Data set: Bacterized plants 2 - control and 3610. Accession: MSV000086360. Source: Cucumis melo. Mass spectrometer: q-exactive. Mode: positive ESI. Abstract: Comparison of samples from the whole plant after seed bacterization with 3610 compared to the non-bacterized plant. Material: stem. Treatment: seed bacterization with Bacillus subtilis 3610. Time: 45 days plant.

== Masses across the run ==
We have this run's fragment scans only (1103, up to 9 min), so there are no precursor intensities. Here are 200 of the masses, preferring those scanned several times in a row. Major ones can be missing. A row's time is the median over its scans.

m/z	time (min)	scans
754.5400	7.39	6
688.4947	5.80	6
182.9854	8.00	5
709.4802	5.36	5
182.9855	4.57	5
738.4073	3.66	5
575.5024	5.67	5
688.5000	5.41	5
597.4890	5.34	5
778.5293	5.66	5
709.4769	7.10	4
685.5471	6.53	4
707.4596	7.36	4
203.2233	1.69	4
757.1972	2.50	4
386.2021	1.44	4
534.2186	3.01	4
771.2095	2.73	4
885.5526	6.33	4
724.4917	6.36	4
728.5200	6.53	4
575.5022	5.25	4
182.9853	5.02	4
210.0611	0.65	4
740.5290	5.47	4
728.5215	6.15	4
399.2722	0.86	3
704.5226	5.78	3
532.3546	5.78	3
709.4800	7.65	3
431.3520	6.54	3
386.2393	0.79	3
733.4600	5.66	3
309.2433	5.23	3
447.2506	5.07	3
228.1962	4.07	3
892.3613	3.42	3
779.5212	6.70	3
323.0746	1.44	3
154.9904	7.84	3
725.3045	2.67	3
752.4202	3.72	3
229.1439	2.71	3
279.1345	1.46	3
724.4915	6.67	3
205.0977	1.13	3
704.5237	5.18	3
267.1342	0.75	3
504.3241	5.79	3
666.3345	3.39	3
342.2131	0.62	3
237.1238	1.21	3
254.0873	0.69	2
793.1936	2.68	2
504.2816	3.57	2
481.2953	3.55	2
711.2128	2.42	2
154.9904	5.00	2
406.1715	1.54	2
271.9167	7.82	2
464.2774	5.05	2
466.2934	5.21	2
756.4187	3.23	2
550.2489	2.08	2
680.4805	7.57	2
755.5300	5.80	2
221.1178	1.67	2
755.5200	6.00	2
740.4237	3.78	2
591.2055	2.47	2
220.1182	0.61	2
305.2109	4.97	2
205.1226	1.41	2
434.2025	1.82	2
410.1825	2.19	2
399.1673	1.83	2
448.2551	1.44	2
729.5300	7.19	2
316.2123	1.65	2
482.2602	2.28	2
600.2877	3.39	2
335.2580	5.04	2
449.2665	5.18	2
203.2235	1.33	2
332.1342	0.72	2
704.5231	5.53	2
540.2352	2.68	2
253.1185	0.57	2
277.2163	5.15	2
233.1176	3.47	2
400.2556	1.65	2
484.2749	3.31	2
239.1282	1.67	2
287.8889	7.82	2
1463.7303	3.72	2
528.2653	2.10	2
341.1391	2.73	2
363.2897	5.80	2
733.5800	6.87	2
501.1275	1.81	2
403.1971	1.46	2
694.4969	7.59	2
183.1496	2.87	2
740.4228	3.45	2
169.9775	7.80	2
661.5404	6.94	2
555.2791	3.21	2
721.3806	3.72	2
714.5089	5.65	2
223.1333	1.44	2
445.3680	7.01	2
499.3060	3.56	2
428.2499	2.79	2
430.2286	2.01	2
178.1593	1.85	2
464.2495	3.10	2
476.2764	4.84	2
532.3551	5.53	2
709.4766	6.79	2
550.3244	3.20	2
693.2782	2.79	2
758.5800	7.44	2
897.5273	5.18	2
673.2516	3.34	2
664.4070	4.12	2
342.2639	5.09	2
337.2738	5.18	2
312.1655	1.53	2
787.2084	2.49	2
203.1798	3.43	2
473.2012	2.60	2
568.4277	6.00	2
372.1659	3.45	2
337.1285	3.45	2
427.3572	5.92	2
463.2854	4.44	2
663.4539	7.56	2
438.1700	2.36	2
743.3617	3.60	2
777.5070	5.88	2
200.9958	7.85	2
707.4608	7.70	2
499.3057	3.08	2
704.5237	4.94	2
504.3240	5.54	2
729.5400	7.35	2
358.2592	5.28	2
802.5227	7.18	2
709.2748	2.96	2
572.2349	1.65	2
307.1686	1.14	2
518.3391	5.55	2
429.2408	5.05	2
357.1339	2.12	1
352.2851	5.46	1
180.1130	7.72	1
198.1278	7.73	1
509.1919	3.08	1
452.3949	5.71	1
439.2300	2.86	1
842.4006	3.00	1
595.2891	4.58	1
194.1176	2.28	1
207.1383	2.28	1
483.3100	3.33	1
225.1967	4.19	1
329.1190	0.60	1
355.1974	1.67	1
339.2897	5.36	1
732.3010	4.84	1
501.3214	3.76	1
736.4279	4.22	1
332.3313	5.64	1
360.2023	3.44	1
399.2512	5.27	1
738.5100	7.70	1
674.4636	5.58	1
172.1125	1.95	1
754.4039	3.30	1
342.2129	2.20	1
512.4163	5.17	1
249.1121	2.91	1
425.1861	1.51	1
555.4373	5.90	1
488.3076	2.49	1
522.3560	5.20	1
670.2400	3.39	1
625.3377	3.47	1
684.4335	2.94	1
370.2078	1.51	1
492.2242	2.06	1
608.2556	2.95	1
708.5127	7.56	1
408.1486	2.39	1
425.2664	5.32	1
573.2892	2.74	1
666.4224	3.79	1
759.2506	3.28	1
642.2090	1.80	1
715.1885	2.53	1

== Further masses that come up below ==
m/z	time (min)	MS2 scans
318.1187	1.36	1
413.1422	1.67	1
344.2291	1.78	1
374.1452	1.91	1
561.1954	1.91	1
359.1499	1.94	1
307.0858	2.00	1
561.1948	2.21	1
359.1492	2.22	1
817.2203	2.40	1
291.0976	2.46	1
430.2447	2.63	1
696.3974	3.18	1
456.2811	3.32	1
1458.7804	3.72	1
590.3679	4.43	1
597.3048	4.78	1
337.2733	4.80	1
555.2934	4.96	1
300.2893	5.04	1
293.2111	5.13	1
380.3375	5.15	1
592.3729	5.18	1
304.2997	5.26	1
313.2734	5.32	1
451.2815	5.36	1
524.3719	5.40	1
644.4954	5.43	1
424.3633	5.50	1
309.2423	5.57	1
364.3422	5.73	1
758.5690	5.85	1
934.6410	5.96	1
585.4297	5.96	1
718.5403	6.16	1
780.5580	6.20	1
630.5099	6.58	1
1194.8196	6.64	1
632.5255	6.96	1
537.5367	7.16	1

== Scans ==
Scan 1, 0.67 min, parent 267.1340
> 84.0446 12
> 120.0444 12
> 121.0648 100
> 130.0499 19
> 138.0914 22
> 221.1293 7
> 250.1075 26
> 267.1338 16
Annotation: Likely gamma-glutamyltyramine, NC(CCC(=O)NCCc1ccc(O)cc1)C(=O)O (C13H18N2O4, [M+H]+).
Assigned peaks: 267.1338 C13H19N2O4+ precursor | 250.1075 C13H16NO4+ loss of NH3 | 221.1293 C12H17N2O2+ loss of CH2O2 | 138.0914 C8H12NO+ | 130.0499 C5H8NO3+ | 121.0648 C8H9O+ | 120.0444 C7H6NO+ | 84.0446 C4H6NO+
Structure candidates for C13H18N2O4 [M+H]+, most likely first: gamma-glutamyltyramine, NC(CCC(=O)NCCc1ccc(O)cc1)C(=O)O, p=0.72 | NC(=O)CCC(NCCc1ccc(O)cc1)C(=O)O, p=0.03 | not listed, p=0.25

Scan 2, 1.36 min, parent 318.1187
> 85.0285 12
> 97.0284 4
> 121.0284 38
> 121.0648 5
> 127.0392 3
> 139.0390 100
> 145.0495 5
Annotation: Tentatively Benzoic acid + 1O, O-Hex, O=C(O)c1ccc(OC2OC(CO)C(O)C(O)C2O)cc1 or a related isomer (C13H16O8, [M+NH4]+). Class: Organooxygen compounds.
Assigned peaks: 145.0495 C6H9O4+ | 139.0390 C7H7O3+ | 121.0648 C8H9O+ | 121.0284 C7H5O2+ | 85.0285 C4H5O2+
Structure candidates for C13H16O8 [M+NH4]+, most likely first: Benzoic acid + 1O, O-Hex, O=C(O)c1ccc(OC2OC(CO)C(O)C(O)C2O)cc1, p=0.14 | glucosyl salicylate, O=C(OC1OC(CO)C(O)C(O)C1O)c1ccccc1O, p=0.04 | 1-(4-Hydroxybenzoyl)glucose, O=C(OC1OC(CO)C(O)C(O)C1O)c1ccc(O)cc1, p=0.04 | not listed, p=0.78

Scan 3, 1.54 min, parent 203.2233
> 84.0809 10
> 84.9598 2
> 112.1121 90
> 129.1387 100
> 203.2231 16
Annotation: C10H26N4, seen as [M+H]+; assigned to Spermine, NCCCNCCCCNCCCN. Class: Organonitrogen compounds.
Assigned peaks: 203.2231 C10H27N4+ precursor | 129.1387 C7H17N2+ loss of C3H10N2 | 84.0809 C5H10N+
Structure candidates for C10H26N4 [M+H]+, most likely first: Spermine, NCCCNCCCCNCCCN, p=0.92 | not listed, p=0.08

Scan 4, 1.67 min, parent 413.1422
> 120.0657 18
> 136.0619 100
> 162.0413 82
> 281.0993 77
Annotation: Likely N6-Threonylcarbamoyladenosine, CC(O)C(NC(=O)Nc1ncnc2c1ncn2C1OC(CO)C(O)C1O)C(=O)O (C15H20N6O8, [M+H]+).
Assigned peaks: 281.0993 C10H13N6O4+ | 162.0413 C6H4N5O+ | 136.0619 C5H6N5+ protonated adenine | 120.0657 C4H10NO3+
Structure candidates for C15H20N6O8 [M+H]+, most likely first: N6-Threonylcarbamoyladenosine, CC(O)C(NC(=O)Nc1ncnc2c1ncn2C1OC(CO)C(O)C1O)C(=O)O, p=0.76 | not listed, p=0.24

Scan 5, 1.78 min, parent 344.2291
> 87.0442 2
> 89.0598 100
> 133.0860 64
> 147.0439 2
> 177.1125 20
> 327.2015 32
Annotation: C14H30O8, seen as [M+NH4]+; assigned to heptaethylene glycol, OCCOCCOCCOCCOCCOCCOCCO. Class: Organooxygen compounds.
Assigned peaks: 327.2015 C14H31O8+ loss of NH3 | 177.1125 C8H17O4+ | 133.0860 C6H13O3+ | 89.0598 C4H9O2+
Structure candidates for C14H30O8 [M+NH4]+, most likely first: heptaethylene glycol, OCCOCCOCCOCCOCCOCCOCCO, p=0.96 | not listed, p=0.04

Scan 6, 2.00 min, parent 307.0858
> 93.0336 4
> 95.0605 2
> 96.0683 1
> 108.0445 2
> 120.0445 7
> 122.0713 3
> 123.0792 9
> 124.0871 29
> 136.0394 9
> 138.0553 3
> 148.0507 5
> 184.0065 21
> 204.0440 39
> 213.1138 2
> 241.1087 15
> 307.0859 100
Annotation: Likely Cc1cc(C)nc(NS(=O)(=O)c2ccc(NC=O)cc2)n1 (C13H14N4O3S, [M+H]+). Class: Benzene and substituted derivatives.
Assigned peaks: 307.0859 C13H15N4O3S+ precursor | 241.1087 C13H13N4O+ loss of H2O2S | 213.1138 C12H13N4+ loss of CH2O3S | 204.0440 C6H10N3O3S+ | 184.0065 C7H6NO3S+ | 148.0507 C7H6N3O+ | 138.0553 C7H8NO2+ | 136.0394 C7H6NO2+ | 124.0871 C6H10N3+ | 123.0792 C6H9N3+• | 122.0713 C6H8N3+ | 120.0445 C7H6NO+ | 108.0445 C6H6NO+ | 95.0605 C5H7N2+ | 93.0336 C6H5O+
Structure candidates for C13H14N4O3S [M+H]+, most likely first: Cc1cc(C)nc(NS(=O)(=O)c2ccc(NC=O)cc2)n1, p=0.73 | not listed, p=0.27

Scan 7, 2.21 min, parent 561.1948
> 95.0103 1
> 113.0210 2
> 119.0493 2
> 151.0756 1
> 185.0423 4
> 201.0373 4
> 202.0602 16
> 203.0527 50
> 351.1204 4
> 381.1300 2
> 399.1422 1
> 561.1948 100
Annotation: Tentatively COc1cc(C(OC2OC(CO)C(O)C(O)C2O)C(CO)Oc2ccc(C=CCO)cc2OC)ccc1O or a related isomer (C26H34O12, [M+Na]+).
Assigned peaks: 561.1948 C26H34NaO12+ precursor | 351.1204 C19H20NaO5+ | 203.0527 C6H12NaO6+ | 202.0602 C10H11NaO3+• | 201.0373 C6H10NaO6+ | 185.0423 C6H10NaO5+
Structure candidates for C26H34O12 [M+Na]+, most likely first: COc1cc(C(OC2OC(CO)C(O)C(O)C2O)C(CO)Oc2ccc(C=CCO)cc2OC)ccc1O, p=0.23 | COc1ccc(C(OC2OC(CO)C(O)C(O)C2O)C(CO)Oc2ccc(C=CCO)cc2OC)cc1O, p=0.10 | Citrusin A, COc1cc(C=CCO)ccc1OC(CO)C(O)c1ccc(OC2OC(CO)C(O)C(O)C2O)c(OC)c1, p=0.06 | COc1cc(C(O)C(COC2OC(CO)C(O)C(O)C2O)Oc2ccc(C=CCO)cc2OC)ccc1O, p=0.05 | not listed, p=0.56

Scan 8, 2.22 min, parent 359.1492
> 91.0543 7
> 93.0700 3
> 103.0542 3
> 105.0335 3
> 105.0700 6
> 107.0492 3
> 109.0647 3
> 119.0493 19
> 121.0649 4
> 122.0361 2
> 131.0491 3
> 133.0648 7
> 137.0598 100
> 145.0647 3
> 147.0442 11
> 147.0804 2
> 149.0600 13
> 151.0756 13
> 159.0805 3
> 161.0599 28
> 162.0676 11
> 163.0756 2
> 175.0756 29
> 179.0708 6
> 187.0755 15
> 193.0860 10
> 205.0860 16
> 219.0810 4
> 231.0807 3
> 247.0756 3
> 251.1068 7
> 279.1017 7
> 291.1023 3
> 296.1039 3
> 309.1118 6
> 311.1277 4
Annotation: [M+H-H2O]+ of C20H24O7; best candidate, uncertain: COc1cc(C(O)C(CO)Oc2ccc(C=CCO)cc2OC)ccc1O.
Assigned peaks: 311.1277 C19H19O4+ loss of CH4O2 | 309.1118 C19H17O4+ | 279.1017 C18H15O3+ | 251.1068 C17H15O2+ | 205.0860 C12H13O3+ | 193.0860 C11H13O3+ | 187.0755 C12H11O2+ | 179.0708 C10H11O3+ | 175.0756 C11H11O2+ | 162.0676 C10H10O2+• | 161.0599 C10H9O2+ | 151.0756 C9H11O2+ | 149.0600 C9H9O2+ | 147.0442 C9H7O2+ | 137.0598 C8H9O2+ | 133.0648 C9H9O+ | 121.0649 C8H9O+ | 119.0493 C8H7O+ | 105.0700 C8H9+ | 91.0543 C7H7+
Structure candidates for C20H24O7 [M+H-H2O]+, most likely first: COc1cc(C(O)C(CO)Oc2ccc(C=CCO)cc2OC)ccc1O, p=0.59 | not listed, p=0.41

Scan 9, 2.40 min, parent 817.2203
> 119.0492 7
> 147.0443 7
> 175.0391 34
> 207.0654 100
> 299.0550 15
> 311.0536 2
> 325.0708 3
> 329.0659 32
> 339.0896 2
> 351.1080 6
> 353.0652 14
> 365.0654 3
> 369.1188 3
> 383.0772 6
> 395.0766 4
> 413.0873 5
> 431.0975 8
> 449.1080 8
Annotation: Tentatively 7-O-(6-sinapoylglucosyl)isoorientin, COc1cc(C=CC(=O)OCC2OC(Oc3cc4oc(-c5ccc(O)c(O)c5)cc(=O)c4c(O)c3C3OC(CO)C(O)C(O)C3O)C(O)C(O)C2O)cc(OC)c1O or a related isomer (C38H40O20, [M+H]+).
Assigned peaks: 449.1080 C21H21O11+ | 431.0975 C21H19O10+ | 413.0873 C21H17O9+ | 395.0766 C21H15O8+ | 383.0772 C20H15O8+ | 353.0652 C19H13O7+ | 351.1080 C17H19O8+ | 329.0659 C17H13O7+ | 299.0550 C16H11O6+ | 207.0654 C11H11O4+ | 175.0391 C10H7O3+ | 147.0443 C9H7O2+ | 119.0492 C8H7O+
Structure candidates for C38H40O20 [M+H]+, most likely first: 7-O-(6-sinapoylglucosyl)isoorientin, COc1cc(C=CC(=O)OCC2OC(Oc3cc4oc(-c5ccc(O)c(O)c5)cc(=O)c4c(O)c3C3OC(CO)C(O)C(O)C3O)C(O)C(O)C2O)cc(OC)c1O, p=0.27 | not listed, p=0.73

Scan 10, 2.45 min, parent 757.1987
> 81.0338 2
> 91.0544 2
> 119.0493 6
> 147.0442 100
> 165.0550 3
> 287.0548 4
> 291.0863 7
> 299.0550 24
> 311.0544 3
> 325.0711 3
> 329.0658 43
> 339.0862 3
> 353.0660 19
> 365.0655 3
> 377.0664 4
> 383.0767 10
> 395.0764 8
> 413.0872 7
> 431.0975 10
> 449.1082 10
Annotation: C36H36O18, [M+H]+: Isoorientin-2''-O-(6'''-(E)-P-coumaroyl)-glucoside or an isomer (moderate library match). C1(O)C(CO)OC(c2c(O)cc3oc(-c4ccc(O)c(O)c4)cc(=O)c3c2O)C(OC2OC(COC(=O)C=Cc3ccc(O)cc3)C(O)C(O)C2O)C1O.
Assigned peaks: 449.1082 C21H21O11+ | 413.0872 C21H17O9+ | 383.0767 C20H15O8+ | 377.0664 C21H13O7+ | 353.0660 C19H13O7+ | 329.0658 C17H13O7+ | 299.0550 C16H11O6+ | 291.0863 C15H15O6+ | 287.0548 C15H11O6+ | 165.0550 C9H9O3+ | 147.0442 C9H7O2+

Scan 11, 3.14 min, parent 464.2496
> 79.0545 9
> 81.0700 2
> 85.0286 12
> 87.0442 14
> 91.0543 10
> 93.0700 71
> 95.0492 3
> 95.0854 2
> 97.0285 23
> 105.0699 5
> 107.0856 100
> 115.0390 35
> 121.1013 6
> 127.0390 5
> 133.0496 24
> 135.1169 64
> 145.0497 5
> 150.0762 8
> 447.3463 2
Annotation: C21H34O10, [M+NH4]+: CC1(C)C2CC=C(COC3OC(COC4OCC(O)(CO)C4O)C(O)C(O)C3O)C1C2 or an isomer (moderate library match).
Assigned peaks: 150.0762 C5H12NO4+ | 145.0497 C6H9O4+ | 135.1169 C10H15+ | 133.0496 C5H9O4+ | 127.0390 C6H7O3+ | 115.0390 C5H7O3+ | 107.0856 C8H11+ | 105.0699 C8H9+ | 97.0285 C5H5O2+ | 95.0854 C7H11+ | 93.0700 C7H9+ | 91.0543 C7H7+ | 87.0442 C4H7O2+ | 85.0286 C4H5O2+ | 79.0545 C6H7+

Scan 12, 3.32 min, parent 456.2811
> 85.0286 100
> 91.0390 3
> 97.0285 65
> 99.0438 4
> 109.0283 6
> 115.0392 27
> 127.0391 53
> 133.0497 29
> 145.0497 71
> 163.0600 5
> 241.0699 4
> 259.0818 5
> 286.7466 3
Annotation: Tentatively CCCCCCCCOC1OC(COC2OC(C)C(O)C(O)C2O)C(O)C(O)C1O or a related isomer (C20H38O10, [M+NH4]+).
Assigned peaks: 241.0699 C11H13O6+ | 163.0600 C6H11O5+ | 145.0497 C6H9O4+ | 133.0497 C5H9O4+ | 127.0391 C6H7O3+ | 115.0392 C5H7O3+ | 109.0283 C6H5O2+ | 97.0285 C5H5O2+ | 85.0286 C4H5O2+

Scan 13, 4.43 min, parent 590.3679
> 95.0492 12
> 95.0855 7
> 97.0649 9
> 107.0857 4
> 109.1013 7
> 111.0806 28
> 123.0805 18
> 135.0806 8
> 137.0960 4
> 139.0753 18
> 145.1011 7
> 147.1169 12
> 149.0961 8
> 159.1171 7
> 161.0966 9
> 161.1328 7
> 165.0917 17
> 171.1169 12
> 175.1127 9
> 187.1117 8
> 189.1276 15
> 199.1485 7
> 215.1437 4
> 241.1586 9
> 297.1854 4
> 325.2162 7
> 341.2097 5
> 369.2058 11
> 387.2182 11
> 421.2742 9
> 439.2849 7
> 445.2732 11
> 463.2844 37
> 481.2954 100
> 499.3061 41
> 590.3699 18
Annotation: [M+NH4]+ of C33H48O8; best candidate, uncertain: CCC(=O)OC(C)(C)C=CC(=O)C(C)(O)C1C(O)CC2(C)C3CC=C4C(CC(O)C(=O)C4(C)C)C3(C)C(=O)CC12C.
Assigned peaks: 590.3699 C33H52NO8+ precursor | 499.3061 C30H43O6+ loss of C3H9NO2 | 481.2954 C30H41O5+ | 463.2844 C30H39O4+ | 445.2732 C30H37O3+ | 439.2849 C28H39O4+ | 387.2182 C23H31O5+ | 369.2058 C23H29O4+ | 325.2162 C22H29O2+ | 241.1586 C17H21O+ | 199.1485 C15H19+ | 189.1276 C13H17O+ | 187.1117 C13H15O+ | 175.1127 C12H15O+ | 171.1169 C13H15+ | 165.0917 C10H13O2+ | 161.1328 C12H17+ | 161.0966 C11H13O+ | 159.1171 C12H15+ | 149.0961 C10H13O+ | 147.1169 C11H15+ | 145.1011 C11H13+ | 139.0753 C8H11O2+ | 135.0806 C9H11O+ | 123.0805 C8H11O+ | 111.0806 C7H11O+ | 109.1013 C8H13+ | 107.0857 C8H11+ | 97.0649 C6H9O+ | 95.0855 C7H11+ | 95.0492 C6H7O+
Structure candidates for C33H48O8 [M+NH4]+, most likely first: CCC(=O)OC(C)(C)C=CC(=O)C(C)(O)C1C(O)CC2(C)C3CC=C4C(CC(O)C(=O)C4(C)C)C3(C)C(=O)CC12C, p=0.62 | not listed, p=0.38

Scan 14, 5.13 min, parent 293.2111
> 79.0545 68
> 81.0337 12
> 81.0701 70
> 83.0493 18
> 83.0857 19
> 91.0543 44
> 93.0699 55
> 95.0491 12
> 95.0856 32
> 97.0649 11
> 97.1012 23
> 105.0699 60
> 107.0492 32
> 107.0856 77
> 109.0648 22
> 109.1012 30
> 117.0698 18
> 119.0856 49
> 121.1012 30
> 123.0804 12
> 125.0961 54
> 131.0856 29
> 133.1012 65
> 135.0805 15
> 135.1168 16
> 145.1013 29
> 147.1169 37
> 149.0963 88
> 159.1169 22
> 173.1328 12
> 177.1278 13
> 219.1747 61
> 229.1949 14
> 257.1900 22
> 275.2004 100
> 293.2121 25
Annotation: Likely the lipid FA 18:4;O (C18H28O3, [M+H]+).
Assigned peaks: 293.2121 C18H29O3+ precursor | 275.2004 C18H27O2+ loss of H2O | 257.1900 C18H25O+ loss of 2 H2O | 229.1949 C17H25+ loss of CH2O2 + H2O | 219.1747 C15H23O+ loss of C3H6O2 | 177.1278 C12H17O+ | 173.1328 C13H17+ | 159.1169 C12H15+ | 149.0963 C10H13O+ | 147.1169 C11H15+ | 145.1013 C11H13+ | 135.1168 C10H15+ | 135.0805 C9H11O+ | 133.1012 C10H13+ | 131.0856 C10H11+ | 125.0961 C8H13O+ | 123.0804 C8H11O+ | 121.1012 C9H13+ | 119.0856 C9H11+ | 117.0698 C9H9+ | 109.1012 C8H13+ | 109.0648 C7H9O+ | 107.0856 C8H11+ | 107.0492 C7H7O+ | 105.0699 C8H9+ | 97.1012 C7H13+ | 97.0649 C6H9O+ | 95.0856 C7H11+ | 95.0491 C6H7O+ | 93.0699 C7H9+ | 91.0543 C7H7+ | 83.0857 C6H11+ | 83.0493 C5H7O+ | 81.0701 C6H9+ | 81.0337 C5H5O+ | 79.0545 C6H7+

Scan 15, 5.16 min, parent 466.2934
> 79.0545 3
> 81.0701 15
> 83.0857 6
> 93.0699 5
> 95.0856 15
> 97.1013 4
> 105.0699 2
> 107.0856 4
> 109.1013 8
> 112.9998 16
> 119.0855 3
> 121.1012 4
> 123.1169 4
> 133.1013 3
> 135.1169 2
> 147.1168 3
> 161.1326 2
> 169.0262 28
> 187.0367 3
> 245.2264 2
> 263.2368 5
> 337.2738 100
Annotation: Tentatively CCCCCC=CCC=CCCCCCCCC(=O)OCC(O)COP(=O)(O)OC or a related isomer (C22H41O7P, [M+NH4]+).
Assigned peaks: 337.2738 C21H37O3+ | 263.2368 C18H31O+ | 169.0262 C4H10O5P+ | 112.9998 CH6O4P+ | 109.1013 C8H13+ | 97.1013 C7H13+ | 95.0856 C7H11+ | 93.0699 C7H9+ | 83.0857 C6H11+ | 81.0701 C6H9+

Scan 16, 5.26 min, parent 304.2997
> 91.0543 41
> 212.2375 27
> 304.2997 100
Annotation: [M]+ of C21H38N: Benzododecinium, CCCCCCCCCCCC[N+](C)(C)Cc1ccccc1, or an isomer much like it.
Assigned peaks: 304.2997 C21H38N+ precursor | 212.2375 C14H30N+ loss of C7H8 | 91.0543 C7H7+

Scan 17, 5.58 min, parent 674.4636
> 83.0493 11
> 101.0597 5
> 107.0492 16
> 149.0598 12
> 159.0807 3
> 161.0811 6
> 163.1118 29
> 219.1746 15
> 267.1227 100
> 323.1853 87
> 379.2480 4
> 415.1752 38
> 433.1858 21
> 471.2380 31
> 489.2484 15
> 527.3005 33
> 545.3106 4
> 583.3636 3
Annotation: Likely CC(C)(C)c1cc(CCC(=O)OCC(CO)(CO)COC(=O)CCc2cc(C(C)(C)C)c(O)c(C(C)(C)C)c2)cc(C(C)(C)C)c1O (C39H60O8, [M+NH4]+). Class: Benzene and substituted derivatives.
Assigned peaks: 545.3106 C31H45O8+ | 489.2484 C27H37O8+ | 433.1858 C23H29O8+ | 379.2480 C22H35O5+ | 323.1853 C18H27O5+ | 267.1227 C14H19O5+ | 219.1746 C15H23O+ | 163.1118 C11H15O+ | 161.0811 C7H13O4+ | 149.0598 C9H9O2+ | 107.0492 C7H7O+ hydroxybenzyl | 101.0597 C5H9O2+ | 83.0493 C5H7O+
Structure candidates for C39H60O8 [M+NH4]+, most likely first: CC(C)(C)c1cc(CCC(=O)OCC(CO)(CO)COC(=O)CCc2cc(C(C)(C)C)c(O)c(C(C)(C)C)c2)cc(C(C)(C)C)c1O, p=0.77 | not listed, p=0.23

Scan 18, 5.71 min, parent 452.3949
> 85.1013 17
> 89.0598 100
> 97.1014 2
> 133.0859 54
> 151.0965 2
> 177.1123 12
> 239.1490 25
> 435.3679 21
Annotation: Likely CCCCCCCCCCCCCCOCCOCCOCCOCCOCCO or a close isomer (C24H50O6, [M+NH4]+).
Assigned peaks: 435.3679 C24H51O6+ loss of NH3 | 239.1490 C10H23O6+ | 85.1013 C6H13+

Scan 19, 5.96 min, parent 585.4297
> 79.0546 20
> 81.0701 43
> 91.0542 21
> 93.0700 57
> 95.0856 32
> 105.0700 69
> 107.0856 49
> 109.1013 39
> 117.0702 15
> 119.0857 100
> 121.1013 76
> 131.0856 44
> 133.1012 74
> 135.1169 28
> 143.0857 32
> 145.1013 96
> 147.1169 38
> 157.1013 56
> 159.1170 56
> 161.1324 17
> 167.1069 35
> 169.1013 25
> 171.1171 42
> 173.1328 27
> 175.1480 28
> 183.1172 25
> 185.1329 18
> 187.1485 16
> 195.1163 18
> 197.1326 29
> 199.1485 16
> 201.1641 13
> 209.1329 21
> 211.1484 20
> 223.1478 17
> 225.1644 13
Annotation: [M+H]+ of C40H56O3. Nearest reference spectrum Antheraxanthin, CC(C=CC=C(C)C=CC1=C(C)CC(O)CC1(C)C)=CC=CC=C(C)C=CC=C(C)C=CC12OC1(C)CC(O)CC2(C)C; the fit is partial, so an isomer is as likely.
Assigned peaks: 225.1644 C17H21+ | 223.1478 C17H19+ | 211.1484 C16H19+ | 209.1329 C16H17+ | 201.1641 C15H21+ | 199.1485 C15H19+ | 197.1326 C15H17+ | 195.1163 C15H15+ | 187.1485 C14H19+ | 185.1329 C14H17+ | 183.1172 C14H15+ | 175.1480 C13H19+ | 173.1328 C13H17+ | 171.1171 C13H15+ | 169.1013 C13H13+ | 161.1324 C12H17+ | 159.1170 C12H15+ | 157.1013 C12H13+ | 147.1169 C11H15+ | 145.1013 C11H13+ | 143.0857 C11H11+ | 135.1169 C10H15+ | 133.1012 C10H13+ | 131.0856 C10H11+ | 121.1013 C9H13+ | 119.0857 C9H11+ | 109.1013 C8H13+ | 107.0856 C8H11+ | 105.0700 C8H9+ | 95.0856 C7H11+ | 93.0700 C7H9+

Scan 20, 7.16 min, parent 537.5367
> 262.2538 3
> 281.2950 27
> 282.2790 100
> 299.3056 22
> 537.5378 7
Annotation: Likely N-[2-(hexadecanoylamino)ethyl]hexadecanamide, CCCCCCCCCCCCCCCC(=O)NCCNC(=O)CCCCCCCCCCCCCCC or a close isomer (C34H68N2O2, [M+H]+). Class: Fatty Acyls.
Assigned peaks: 537.5378 C34H69N2O2+ precursor | 299.3056 C18H39N2O+ | 282.2790 C18H36NO+ | 281.2950 C18H37N2+

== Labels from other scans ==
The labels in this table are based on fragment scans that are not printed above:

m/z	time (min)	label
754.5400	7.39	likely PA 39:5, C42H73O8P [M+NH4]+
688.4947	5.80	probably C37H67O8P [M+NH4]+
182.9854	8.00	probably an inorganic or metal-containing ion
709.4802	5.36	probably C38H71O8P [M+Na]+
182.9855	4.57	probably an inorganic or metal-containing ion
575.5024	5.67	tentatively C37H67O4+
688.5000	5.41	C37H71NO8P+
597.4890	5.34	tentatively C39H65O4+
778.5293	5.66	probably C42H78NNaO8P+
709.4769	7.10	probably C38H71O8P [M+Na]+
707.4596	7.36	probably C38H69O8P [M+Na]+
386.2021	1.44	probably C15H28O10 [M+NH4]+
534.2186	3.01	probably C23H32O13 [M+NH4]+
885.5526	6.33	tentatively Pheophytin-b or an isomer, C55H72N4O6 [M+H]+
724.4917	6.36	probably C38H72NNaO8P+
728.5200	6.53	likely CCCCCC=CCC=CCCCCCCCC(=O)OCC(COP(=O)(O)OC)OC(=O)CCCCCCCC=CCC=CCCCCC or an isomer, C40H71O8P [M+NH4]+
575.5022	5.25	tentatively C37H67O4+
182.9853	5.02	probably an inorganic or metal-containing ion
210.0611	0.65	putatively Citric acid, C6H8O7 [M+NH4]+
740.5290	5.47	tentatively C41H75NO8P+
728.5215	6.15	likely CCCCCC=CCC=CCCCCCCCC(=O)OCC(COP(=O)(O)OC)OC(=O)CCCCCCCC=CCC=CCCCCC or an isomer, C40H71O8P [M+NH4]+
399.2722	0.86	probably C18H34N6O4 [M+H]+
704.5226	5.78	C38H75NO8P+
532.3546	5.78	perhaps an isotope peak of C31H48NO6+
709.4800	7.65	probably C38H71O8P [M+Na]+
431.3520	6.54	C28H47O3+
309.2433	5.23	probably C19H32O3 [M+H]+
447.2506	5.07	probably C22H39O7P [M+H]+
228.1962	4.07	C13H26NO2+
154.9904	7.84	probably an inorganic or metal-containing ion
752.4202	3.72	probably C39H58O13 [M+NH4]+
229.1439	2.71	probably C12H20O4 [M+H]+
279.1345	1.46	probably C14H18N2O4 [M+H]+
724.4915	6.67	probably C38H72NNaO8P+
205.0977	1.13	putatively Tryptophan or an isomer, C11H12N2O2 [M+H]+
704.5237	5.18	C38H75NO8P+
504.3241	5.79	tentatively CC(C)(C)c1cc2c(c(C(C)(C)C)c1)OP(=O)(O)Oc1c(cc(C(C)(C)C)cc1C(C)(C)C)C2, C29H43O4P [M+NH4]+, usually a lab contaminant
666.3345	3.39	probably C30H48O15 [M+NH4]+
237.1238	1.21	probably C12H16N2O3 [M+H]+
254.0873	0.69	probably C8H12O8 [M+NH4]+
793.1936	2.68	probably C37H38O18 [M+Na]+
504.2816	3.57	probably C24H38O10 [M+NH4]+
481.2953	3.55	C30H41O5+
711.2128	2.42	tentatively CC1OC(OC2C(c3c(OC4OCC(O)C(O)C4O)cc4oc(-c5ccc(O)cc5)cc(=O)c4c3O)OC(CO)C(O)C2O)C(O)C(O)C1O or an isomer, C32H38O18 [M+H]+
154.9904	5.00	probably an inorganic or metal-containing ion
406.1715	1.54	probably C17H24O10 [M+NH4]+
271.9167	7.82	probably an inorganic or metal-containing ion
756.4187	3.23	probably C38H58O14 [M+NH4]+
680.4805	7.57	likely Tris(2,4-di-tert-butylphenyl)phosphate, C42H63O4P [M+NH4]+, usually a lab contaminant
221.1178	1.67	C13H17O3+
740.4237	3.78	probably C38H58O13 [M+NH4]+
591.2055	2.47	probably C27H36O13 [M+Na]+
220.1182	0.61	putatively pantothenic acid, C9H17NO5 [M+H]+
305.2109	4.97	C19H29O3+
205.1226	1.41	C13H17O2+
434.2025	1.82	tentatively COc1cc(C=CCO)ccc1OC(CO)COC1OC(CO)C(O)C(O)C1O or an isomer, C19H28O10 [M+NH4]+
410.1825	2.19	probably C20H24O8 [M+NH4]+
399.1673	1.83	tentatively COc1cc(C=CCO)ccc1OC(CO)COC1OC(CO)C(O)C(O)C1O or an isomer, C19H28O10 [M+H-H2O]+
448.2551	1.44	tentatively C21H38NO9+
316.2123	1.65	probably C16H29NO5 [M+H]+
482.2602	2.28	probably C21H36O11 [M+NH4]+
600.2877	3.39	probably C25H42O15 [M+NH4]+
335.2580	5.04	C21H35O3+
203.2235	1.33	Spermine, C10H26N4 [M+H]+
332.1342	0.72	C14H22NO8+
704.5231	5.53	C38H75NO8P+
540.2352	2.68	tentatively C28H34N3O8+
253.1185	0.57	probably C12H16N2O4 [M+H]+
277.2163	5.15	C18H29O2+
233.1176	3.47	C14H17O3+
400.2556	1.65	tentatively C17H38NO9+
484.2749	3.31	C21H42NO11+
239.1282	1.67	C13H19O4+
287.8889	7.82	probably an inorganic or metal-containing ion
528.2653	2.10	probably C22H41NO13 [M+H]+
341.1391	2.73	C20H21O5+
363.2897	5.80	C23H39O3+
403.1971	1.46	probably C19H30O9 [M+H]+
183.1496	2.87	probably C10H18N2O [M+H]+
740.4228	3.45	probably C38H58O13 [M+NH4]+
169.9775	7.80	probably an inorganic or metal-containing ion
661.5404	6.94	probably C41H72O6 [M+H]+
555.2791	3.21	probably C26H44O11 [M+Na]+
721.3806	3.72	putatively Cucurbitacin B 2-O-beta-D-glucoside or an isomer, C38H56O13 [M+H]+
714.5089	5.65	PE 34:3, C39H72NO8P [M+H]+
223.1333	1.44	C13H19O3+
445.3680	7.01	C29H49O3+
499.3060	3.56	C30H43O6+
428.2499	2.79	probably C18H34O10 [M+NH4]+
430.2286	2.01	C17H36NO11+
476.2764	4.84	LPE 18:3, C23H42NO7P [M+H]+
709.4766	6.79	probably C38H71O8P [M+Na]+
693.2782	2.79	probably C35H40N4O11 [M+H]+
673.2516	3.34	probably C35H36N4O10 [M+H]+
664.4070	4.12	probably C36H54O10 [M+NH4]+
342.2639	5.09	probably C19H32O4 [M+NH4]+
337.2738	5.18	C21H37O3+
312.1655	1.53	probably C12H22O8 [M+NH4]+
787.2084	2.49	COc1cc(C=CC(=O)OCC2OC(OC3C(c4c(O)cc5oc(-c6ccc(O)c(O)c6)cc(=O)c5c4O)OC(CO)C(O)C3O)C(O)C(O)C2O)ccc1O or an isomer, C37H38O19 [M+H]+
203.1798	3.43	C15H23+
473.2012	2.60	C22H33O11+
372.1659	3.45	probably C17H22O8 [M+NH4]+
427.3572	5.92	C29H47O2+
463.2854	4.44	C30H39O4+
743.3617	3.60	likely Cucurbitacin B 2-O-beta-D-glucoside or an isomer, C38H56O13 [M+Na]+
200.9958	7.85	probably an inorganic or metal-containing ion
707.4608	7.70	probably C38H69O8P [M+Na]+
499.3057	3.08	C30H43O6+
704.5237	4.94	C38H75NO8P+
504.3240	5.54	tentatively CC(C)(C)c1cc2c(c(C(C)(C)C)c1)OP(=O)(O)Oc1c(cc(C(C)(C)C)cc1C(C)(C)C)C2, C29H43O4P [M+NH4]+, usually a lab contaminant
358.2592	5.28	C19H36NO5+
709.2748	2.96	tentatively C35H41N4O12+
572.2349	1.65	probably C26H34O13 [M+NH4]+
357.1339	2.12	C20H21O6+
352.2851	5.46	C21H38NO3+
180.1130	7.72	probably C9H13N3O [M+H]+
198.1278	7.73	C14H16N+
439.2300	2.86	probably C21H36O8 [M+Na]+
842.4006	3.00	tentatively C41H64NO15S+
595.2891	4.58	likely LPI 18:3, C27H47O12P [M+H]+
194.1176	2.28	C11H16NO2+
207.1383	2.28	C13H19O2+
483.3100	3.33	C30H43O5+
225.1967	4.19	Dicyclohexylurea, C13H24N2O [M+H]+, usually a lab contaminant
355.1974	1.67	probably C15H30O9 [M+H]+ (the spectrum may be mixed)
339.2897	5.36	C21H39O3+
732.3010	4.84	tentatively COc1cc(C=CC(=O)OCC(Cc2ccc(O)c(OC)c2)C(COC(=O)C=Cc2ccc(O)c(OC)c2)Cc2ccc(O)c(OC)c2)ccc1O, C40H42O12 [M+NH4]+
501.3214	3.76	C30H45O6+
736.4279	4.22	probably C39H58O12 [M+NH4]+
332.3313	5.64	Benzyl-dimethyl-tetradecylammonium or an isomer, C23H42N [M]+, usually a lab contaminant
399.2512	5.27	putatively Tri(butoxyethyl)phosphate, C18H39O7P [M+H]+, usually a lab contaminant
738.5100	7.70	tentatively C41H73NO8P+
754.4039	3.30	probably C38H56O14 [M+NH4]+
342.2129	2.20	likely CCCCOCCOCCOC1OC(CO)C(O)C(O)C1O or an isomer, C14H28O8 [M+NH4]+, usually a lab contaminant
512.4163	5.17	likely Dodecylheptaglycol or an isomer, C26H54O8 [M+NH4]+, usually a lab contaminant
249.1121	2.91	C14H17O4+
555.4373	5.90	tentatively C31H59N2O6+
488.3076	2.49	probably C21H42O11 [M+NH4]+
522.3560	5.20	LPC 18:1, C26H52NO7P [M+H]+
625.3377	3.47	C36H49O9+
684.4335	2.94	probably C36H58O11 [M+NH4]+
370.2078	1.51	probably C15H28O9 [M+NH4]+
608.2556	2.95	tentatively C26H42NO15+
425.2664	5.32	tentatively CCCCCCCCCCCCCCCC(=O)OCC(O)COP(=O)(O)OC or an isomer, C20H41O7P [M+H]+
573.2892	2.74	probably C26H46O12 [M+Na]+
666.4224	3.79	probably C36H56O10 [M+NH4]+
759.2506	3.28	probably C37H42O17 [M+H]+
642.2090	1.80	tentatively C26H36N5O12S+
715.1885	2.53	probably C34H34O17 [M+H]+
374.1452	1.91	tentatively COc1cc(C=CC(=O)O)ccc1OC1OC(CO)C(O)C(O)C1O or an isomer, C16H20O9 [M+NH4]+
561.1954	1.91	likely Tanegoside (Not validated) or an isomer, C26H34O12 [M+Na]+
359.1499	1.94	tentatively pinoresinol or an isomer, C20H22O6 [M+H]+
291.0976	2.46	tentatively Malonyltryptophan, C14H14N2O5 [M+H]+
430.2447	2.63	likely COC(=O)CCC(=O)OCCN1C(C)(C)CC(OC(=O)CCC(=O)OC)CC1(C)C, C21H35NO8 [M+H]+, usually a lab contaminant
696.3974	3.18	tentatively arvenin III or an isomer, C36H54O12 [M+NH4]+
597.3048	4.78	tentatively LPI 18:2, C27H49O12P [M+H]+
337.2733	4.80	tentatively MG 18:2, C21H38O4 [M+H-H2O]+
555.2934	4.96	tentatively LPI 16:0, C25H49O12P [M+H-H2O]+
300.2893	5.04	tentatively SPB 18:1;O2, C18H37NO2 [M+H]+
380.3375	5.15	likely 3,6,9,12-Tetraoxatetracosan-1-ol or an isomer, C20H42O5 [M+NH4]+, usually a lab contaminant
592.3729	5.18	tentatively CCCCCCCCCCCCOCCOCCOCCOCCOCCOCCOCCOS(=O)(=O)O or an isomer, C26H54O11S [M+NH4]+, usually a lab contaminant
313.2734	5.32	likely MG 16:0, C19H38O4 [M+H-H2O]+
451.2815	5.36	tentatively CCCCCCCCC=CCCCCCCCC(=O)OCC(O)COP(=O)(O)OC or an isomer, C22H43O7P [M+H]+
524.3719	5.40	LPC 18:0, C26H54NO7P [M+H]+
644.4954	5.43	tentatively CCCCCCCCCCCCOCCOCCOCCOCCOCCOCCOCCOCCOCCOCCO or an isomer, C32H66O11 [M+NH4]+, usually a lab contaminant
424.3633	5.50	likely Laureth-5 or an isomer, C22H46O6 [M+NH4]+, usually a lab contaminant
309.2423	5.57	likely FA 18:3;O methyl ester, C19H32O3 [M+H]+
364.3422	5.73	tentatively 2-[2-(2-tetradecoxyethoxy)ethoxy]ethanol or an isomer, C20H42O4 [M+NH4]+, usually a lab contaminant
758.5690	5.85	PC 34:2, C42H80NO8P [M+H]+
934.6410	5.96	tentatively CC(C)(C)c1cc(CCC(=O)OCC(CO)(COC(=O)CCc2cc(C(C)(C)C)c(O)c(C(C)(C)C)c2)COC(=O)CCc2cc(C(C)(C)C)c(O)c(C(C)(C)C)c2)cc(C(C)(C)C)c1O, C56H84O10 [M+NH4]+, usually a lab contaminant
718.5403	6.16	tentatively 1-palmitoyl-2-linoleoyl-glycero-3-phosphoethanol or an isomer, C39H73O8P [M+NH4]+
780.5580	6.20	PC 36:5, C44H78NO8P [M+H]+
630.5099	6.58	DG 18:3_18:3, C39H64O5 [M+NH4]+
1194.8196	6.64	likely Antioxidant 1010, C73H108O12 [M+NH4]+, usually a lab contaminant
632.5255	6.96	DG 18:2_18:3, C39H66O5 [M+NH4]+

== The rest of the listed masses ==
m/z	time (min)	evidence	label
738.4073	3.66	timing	probably [M+NH4]+ of the molecule that gives 721.3806 (putatively Cucurbitacin B 2-O-beta-D-glucoside or an isomer)
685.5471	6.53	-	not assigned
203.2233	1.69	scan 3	Spermine, C10H26N4 [M+H]+
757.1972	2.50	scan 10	tentatively Isoorientin-2''-O-(6'''-(E)-P-coumaroyl)-glucoside or an isomer, C36H36O18 [M+H]+
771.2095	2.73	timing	probably [M+H]+ of the molecule that gives 793.1936 (C37H38O18)
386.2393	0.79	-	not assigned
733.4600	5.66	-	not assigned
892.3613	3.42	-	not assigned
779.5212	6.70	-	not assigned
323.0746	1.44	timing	probably [M+Na]+ of the molecule that gives 318.1187 (tentatively Benzoic acid + 1O, O-Hex or an isomer)
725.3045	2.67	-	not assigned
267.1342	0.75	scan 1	likely gamma-glutamyltyramine, C13H18N2O4 [M+H]+
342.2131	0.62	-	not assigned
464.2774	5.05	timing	probably [M+NH4]+ of the molecule that gives 447.2506 (C22H39O7P)
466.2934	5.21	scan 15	tentatively CCCCCC=CCC=CCCCCCCCC(=O)OCC(O)COP(=O)(O)OC or an isomer, C22H41O7P [M+NH4]+
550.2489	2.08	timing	probably [M+Na]+ of the molecule that gives 528.2653 (C22H41NO13)
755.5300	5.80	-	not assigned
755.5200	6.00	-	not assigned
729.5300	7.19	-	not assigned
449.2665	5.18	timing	probably [M+H]+ of the molecule that gives 466.2934 (tentatively CCCCCC=CCC=CCCCCCCCC(=O)OCC(O)COP(=O)(O)OC or an isomer)
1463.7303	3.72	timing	probably [2M+Na]+ of the molecule that gives 721.3806 (putatively Cucurbitacin B 2-O-beta-D-glucoside or an isomer)
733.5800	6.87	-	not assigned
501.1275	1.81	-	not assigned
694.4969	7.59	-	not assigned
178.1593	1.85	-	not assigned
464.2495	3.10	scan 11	tentatively CC1(C)C2CC=C(COC3OC(COC4OCC(O)(CO)C4O)C(O)C(O)C3O)C1C2 or an isomer, C21H34O10 [M+NH4]+
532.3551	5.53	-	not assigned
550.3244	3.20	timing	probably [M+NH4]+ of the molecule that gives 555.2791 (C26H44O11)
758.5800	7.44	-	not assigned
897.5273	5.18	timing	probably [2M+H]+ of the molecule that gives 466.2934 (tentatively CCCCCC=CCC=CCCCCCCCC(=O)OCC(O)COP(=O)(O)OC or an isomer)
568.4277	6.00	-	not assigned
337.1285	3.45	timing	probably [M+H-H2O]+ of the molecule that gives 372.1659 (C17H22O8)
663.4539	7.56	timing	probably [M+H]+ of the molecule that gives 680.4805 (likely Tris(2,4-di-tert-butylphenyl)phosphate), usually a lab contaminant
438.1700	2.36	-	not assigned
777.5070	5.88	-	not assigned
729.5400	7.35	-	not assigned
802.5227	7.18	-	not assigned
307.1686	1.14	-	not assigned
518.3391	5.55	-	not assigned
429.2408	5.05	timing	probably [M+H-H2O]+ of the molecule that gives 447.2506 (C22H39O7P)
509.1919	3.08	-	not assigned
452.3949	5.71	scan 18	likely CCCCCCCCCCCCCCOCCOCCOCCOCCOCCO or an isomer, C24H50O6 [M+NH4]+, usually a lab contaminant
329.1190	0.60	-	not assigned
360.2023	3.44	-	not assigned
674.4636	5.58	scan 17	likely CC(C)(C)c1cc(CCC(=O)OCC(CO)(CO)COC(=O)CCc2cc(C(C)(C)C)c(O)c(C(C)(C)C)c2)cc(C(C)(C)C)c1O, C39H60O8 [M+NH4]+, usually a lab contaminant
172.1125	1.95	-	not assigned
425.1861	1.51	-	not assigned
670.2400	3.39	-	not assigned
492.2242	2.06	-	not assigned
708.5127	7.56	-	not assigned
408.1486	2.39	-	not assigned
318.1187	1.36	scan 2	tentatively Benzoic acid + 1O, O-Hex or an isomer, C13H16O8 [M+NH4]+
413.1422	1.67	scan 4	likely N6-Threonylcarbamoyladenosine, C15H20N6O8 [M+H]+
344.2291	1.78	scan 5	heptaethylene glycol, C14H30O8 [M+NH4]+, usually a lab contaminant
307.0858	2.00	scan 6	likely Cc1cc(C)nc(NS(=O)(=O)c2ccc(NC=O)cc2)n1, C13H14N4O3S [M+H]+
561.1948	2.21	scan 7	tentatively COc1cc(C(OC2OC(CO)C(O)C(O)C2O)C(CO)Oc2ccc(C=CCO)cc2OC)ccc1O or an isomer, C26H34O12 [M+Na]+
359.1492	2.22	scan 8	tentatively COc1cc(C(O)C(CO)Oc2ccc(C=CCO)cc2OC)ccc1O, C20H24O7 [M+H-H2O]+
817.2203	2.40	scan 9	tentatively 7-O-(6-sinapoylglucosyl)isoorientin or an isomer, C38H40O20 [M+H]+
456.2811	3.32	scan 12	tentatively CCCCCCCCOC1OC(COC2OC(C)C(O)C(O)C2O)C(O)C(O)C1O or an isomer, C20H38O10 [M+NH4]+
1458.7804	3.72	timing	probably [2M+NH4]+ of the molecule that gives 721.3806 (putatively Cucurbitacin B 2-O-beta-D-glucoside or an isomer)
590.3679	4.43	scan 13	tentatively CCC(=O)OC(C)(C)C=CC(=O)C(C)(O)C1C(O)CC2(C)C3CC=C4C(CC(O)C(=O)C4(C)C)C3(C)C(=O)CC12C, C33H48O8 [M+NH4]+
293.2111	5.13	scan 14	likely FA 18:4;O, C18H28O3 [M+H]+
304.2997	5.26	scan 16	Benzododecinium or an isomer, C21H38N [M]+, usually a lab contaminant
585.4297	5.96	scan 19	tentatively Antheraxanthin or an isomer, C40H56O3 [M+H]+
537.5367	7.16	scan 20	likely N-[2-(hexadecanoylamino)ethyl]hexadecanamide or an isomer, C34H68N2O2 [M+H]+, usually a lab contaminant

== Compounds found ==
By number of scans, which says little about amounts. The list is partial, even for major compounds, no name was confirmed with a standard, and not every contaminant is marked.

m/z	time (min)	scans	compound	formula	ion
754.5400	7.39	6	likely PA 39:5	C42H73O8P	[M+NH4]+
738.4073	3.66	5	putatively Cucurbitacin B 2-O-beta-D-glucoside or an isomer	C38H56O13	probably [M+NH4]+
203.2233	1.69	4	Spermine	C10H26N4	[M+H]+
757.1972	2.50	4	tentatively Isoorientin-2''-O-(6'''-(E)-P-coumaroyl)-glucoside or an isomer	C36H36O18	[M+H]+
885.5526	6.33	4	tentatively Pheophytin-b or an isomer	C55H72N4O6	[M+H]+
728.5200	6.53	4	likely CCCCCC=CCC=CCCCCCCCC(=O)OCC(COP(=O)(O)OC)OC(=O)CCCCCCCC=CCC=CCCCCC or an isomer	C40H71O8P	[M+NH4]+
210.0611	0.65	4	putatively Citric acid	C6H8O7	[M+NH4]+
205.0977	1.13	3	putatively Tryptophan or an isomer	C11H12N2O2	[M+H]+
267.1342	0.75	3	likely gamma-glutamyltyramine	C13H18N2O4	[M+H]+
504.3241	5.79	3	tentatively CC(C)(C)c1cc2c(c(C(C)(C)C)c1)OP(=O)(O)Oc1c(cc(C(C)(C)C)cc1C(C)(C)C)C2, usually a lab contaminant	C29H43O4P	[M+NH4]+
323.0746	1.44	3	tentatively Benzoic acid + 1O, O-Hex or an isomer	C13H16O8	probably [M+Na]+
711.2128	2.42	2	tentatively CC1OC(OC2C(c3c(OC4OCC(O)C(O)C4O)cc4oc(-c5ccc(O)cc5)cc(=O)c4c3O)OC(CO)C(O)C2O)C(O)C(O)C1O or an isomer	C32H38O18	[M+H]+
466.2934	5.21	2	tentatively CCCCCC=CCC=CCCCCCCCC(=O)OCC(O)COP(=O)(O)OC or an isomer	C22H41O7P	[M+NH4]+
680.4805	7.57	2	likely Tris(2,4-di-tert-butylphenyl)phosphate, usually a lab contaminant	C42H63O4P	[M+NH4]+
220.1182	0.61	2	putatively pantothenic acid	C9H17NO5	[M+H]+
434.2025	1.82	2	tentatively COc1cc(C=CCO)ccc1OC(CO)COC1OC(CO)C(O)C(O)C1O or an isomer	C19H28O10	[M+NH4]+
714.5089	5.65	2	PE 34:3	C39H72NO8P	[M+H]+
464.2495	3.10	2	tentatively CC1(C)C2CC=C(COC3OC(COC4OCC(O)(CO)C4O)C(O)C(O)C3O)C1C2 or an isomer	C21H34O10	[M+NH4]+
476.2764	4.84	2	LPE 18:3	C23H42NO7P	[M+H]+
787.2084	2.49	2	COc1cc(C=CC(=O)OCC2OC(OC3C(c4c(O)cc5oc(-c6ccc(O)c(O)c6)cc(=O)c5c4O)OC(CO)C(O)C3O)C(O)C(O)C2O)ccc1O or an isomer	C37H38O19	[M+H]+
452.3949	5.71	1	likely CCCCCCCCCCCCCCOCCOCCOCCOCCOCCO or an isomer, usually a lab contaminant	C24H50O6	[M+NH4]+
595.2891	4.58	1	likely LPI 18:3	C27H47O12P	[M+H]+
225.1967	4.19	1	Dicyclohexylurea, usually a lab contaminant	C13H24N2O	[M+H]+
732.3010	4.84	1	tentatively COc1cc(C=CC(=O)OCC(Cc2ccc(O)c(OC)c2)C(COC(=O)C=Cc2ccc(O)c(OC)c2)Cc2ccc(O)c(OC)c2)ccc1O	C40H42O12	[M+NH4]+
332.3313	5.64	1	Benzyl-dimethyl-tetradecylammonium or an isomer, usually a lab contaminant	C23H42N	[M]+
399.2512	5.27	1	putatively Tri(butoxyethyl)phosphate, usually a lab contaminant	C18H39O7P	[M+H]+
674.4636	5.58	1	likely CC(C)(C)c1cc(CCC(=O)OCC(CO)(CO)COC(=O)CCc2cc(C(C)(C)C)c(O)c(C(C)(C)C)c2)cc(C(C)(C)C)c1O, usually a lab contaminant	C39H60O8	[M+NH4]+
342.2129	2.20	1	likely CCCCOCCOCCOC1OC(CO)C(O)C(O)C1O or an isomer, usually a lab contaminant	C14H28O8	[M+NH4]+
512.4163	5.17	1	likely Dodecylheptaglycol or an isomer, usually a lab contaminant	C26H54O8	[M+NH4]+
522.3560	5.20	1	LPC 18:1	C26H52NO7P	[M+H]+
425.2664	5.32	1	tentatively CCCCCCCCCCCCCCCC(=O)OCC(O)COP(=O)(O)OC or an isomer	C20H41O7P	[M+H]+
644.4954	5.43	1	tentatively CCCCCCCCCCCCOCCOCCOCCOCCOCCOCCOCCOCCOCCOCCO or an isomer, usually a lab contaminant	C32H66O11	[M+NH4]+
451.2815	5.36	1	tentatively CCCCCCCCC=CCCCCCCCC(=O)OCC(O)COP(=O)(O)OC or an isomer	C22H43O7P	[M+H]+
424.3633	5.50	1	likely Laureth-5 or an isomer, usually a lab contaminant	C22H46O6	[M+NH4]+
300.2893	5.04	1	tentatively SPB 18:1;O2	C18H37NO2	[M+H]+
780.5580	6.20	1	PC 36:5	C44H78NO8P	[M+H]+
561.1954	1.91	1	likely Tanegoside (Not validated) or an isomer	C26H34O12	[M+Na]+
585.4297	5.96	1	tentatively Antheraxanthin or an isomer	C40H56O3	[M+H]+
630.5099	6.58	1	DG 18:3_18:3	C39H64O5	[M+NH4]+
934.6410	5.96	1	tentatively CC(C)(C)c1cc(CCC(=O)OCC(CO)(COC(=O)CCc2cc(C(C)(C)C)c(O)c(C(C)(C)C)c2)COC(=O)CCc2cc(C(C)(C)C)c(O)c(C(C)(C)C)c2)cc(C(C)(C)C)c1O, usually a lab contaminant	C56H84O10	[M+NH4]+
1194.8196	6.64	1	likely Antioxidant 1010, usually a lab contaminant	C73H108O12	[M+NH4]+
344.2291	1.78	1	heptaethylene glycol, usually a lab contaminant	C14H30O8	[M+NH4]+
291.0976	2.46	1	tentatively Malonyltryptophan	C14H14N2O5	[M+H]+
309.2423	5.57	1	likely FA 18:3;O methyl ester	C19H32O3	[M+H]+
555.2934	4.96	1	tentatively LPI 16:0	C25H49O12P	[M+H-H2O]+
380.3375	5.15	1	likely 3,6,9,12-Tetraoxatetracosan-1-ol or an isomer, usually a lab contaminant	C20H42O5	[M+NH4]+
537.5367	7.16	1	likely N-[2-(hexadecanoylamino)ethyl]hexadecanamide or an isomer, usually a lab contaminant	C34H68N2O2	[M+H]+
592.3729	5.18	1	tentatively CCCCCCCCCCCCOCCOCCOCCOCCOCCOCCOCCOS(=O)(=O)O or an isomer, usually a lab contaminant	C26H54O11S	[M+NH4]+
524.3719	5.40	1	LPC 18:0	C26H54NO7P	[M+H]+
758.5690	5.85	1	PC 34:2	C42H80NO8P	[M+H]+
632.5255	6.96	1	DG 18:2_18:3	C39H66O5	[M+NH4]+
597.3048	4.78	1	tentatively LPI 18:2	C27H49O12P	[M+H]+
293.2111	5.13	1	likely FA 18:4;O	C18H28O3	[M+H]+
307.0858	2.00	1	likely Cc1cc(C)nc(NS(=O)(=O)c2ccc(NC=O)cc2)n1	C13H14N4O3S	[M+H]+
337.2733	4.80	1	tentatively MG 18:2	C21H38O4	[M+H-H2O]+
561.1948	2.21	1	tentatively COc1cc(C(OC2OC(CO)C(O)C(O)C2O)C(CO)Oc2ccc(C=CCO)cc2OC)ccc1O or an isomer	C26H34O12	[M+Na]+
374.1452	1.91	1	tentatively COc1cc(C=CC(=O)O)ccc1OC1OC(CO)C(O)C(O)C1O or an isomer	C16H20O9	[M+NH4]+
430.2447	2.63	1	likely COC(=O)CCC(=O)OCCN1C(C)(C)CC(OC(=O)CCC(=O)OC)CC1(C)C, usually a lab contaminant	C21H35NO8	[M+H]+
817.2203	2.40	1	tentatively 7-O-(6-sinapoylglucosyl)isoorientin or an isomer	C38H40O20	[M+H]+
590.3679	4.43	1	tentatively CCC(=O)OC(C)(C)C=CC(=O)C(C)(O)C1C(O)CC2(C)C3CC=C4C(CC(O)C(=O)C4(C)C)C3(C)C(=O)CC12C	C33H48O8	[M+NH4]+
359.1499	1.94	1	tentatively pinoresinol or an isomer	C20H22O6	[M+H]+
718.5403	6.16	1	tentatively 1-palmitoyl-2-linoleoyl-glycero-3-phosphoethanol or an isomer	C39H73O8P	[M+NH4]+
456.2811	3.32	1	tentatively CCCCCCCCOC1OC(COC2OC(C)C(O)C(O)C2O)C(O)C(O)C1O or an isomer	C20H38O10	[M+NH4]+
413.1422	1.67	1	likely N6-Threonylcarbamoyladenosine	C15H20N6O8	[M+H]+
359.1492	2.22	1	tentatively COc1cc(C(O)C(CO)Oc2ccc(C=CCO)cc2OC)ccc1O	C20H24O7	[M+H-H2O]+
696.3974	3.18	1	tentatively arvenin III or an isomer	C36H54O12	[M+NH4]+
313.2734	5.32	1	likely MG 16:0	C19H38O4	[M+H-H2O]+
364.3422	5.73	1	tentatively 2-[2-(2-tetradecoxyethoxy)ethoxy]ethanol or an isomer, usually a lab contaminant	C20H42O4	[M+NH4]+
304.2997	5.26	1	Benzododecinium or an isomer, usually a lab contaminant	C21H38N	[M]+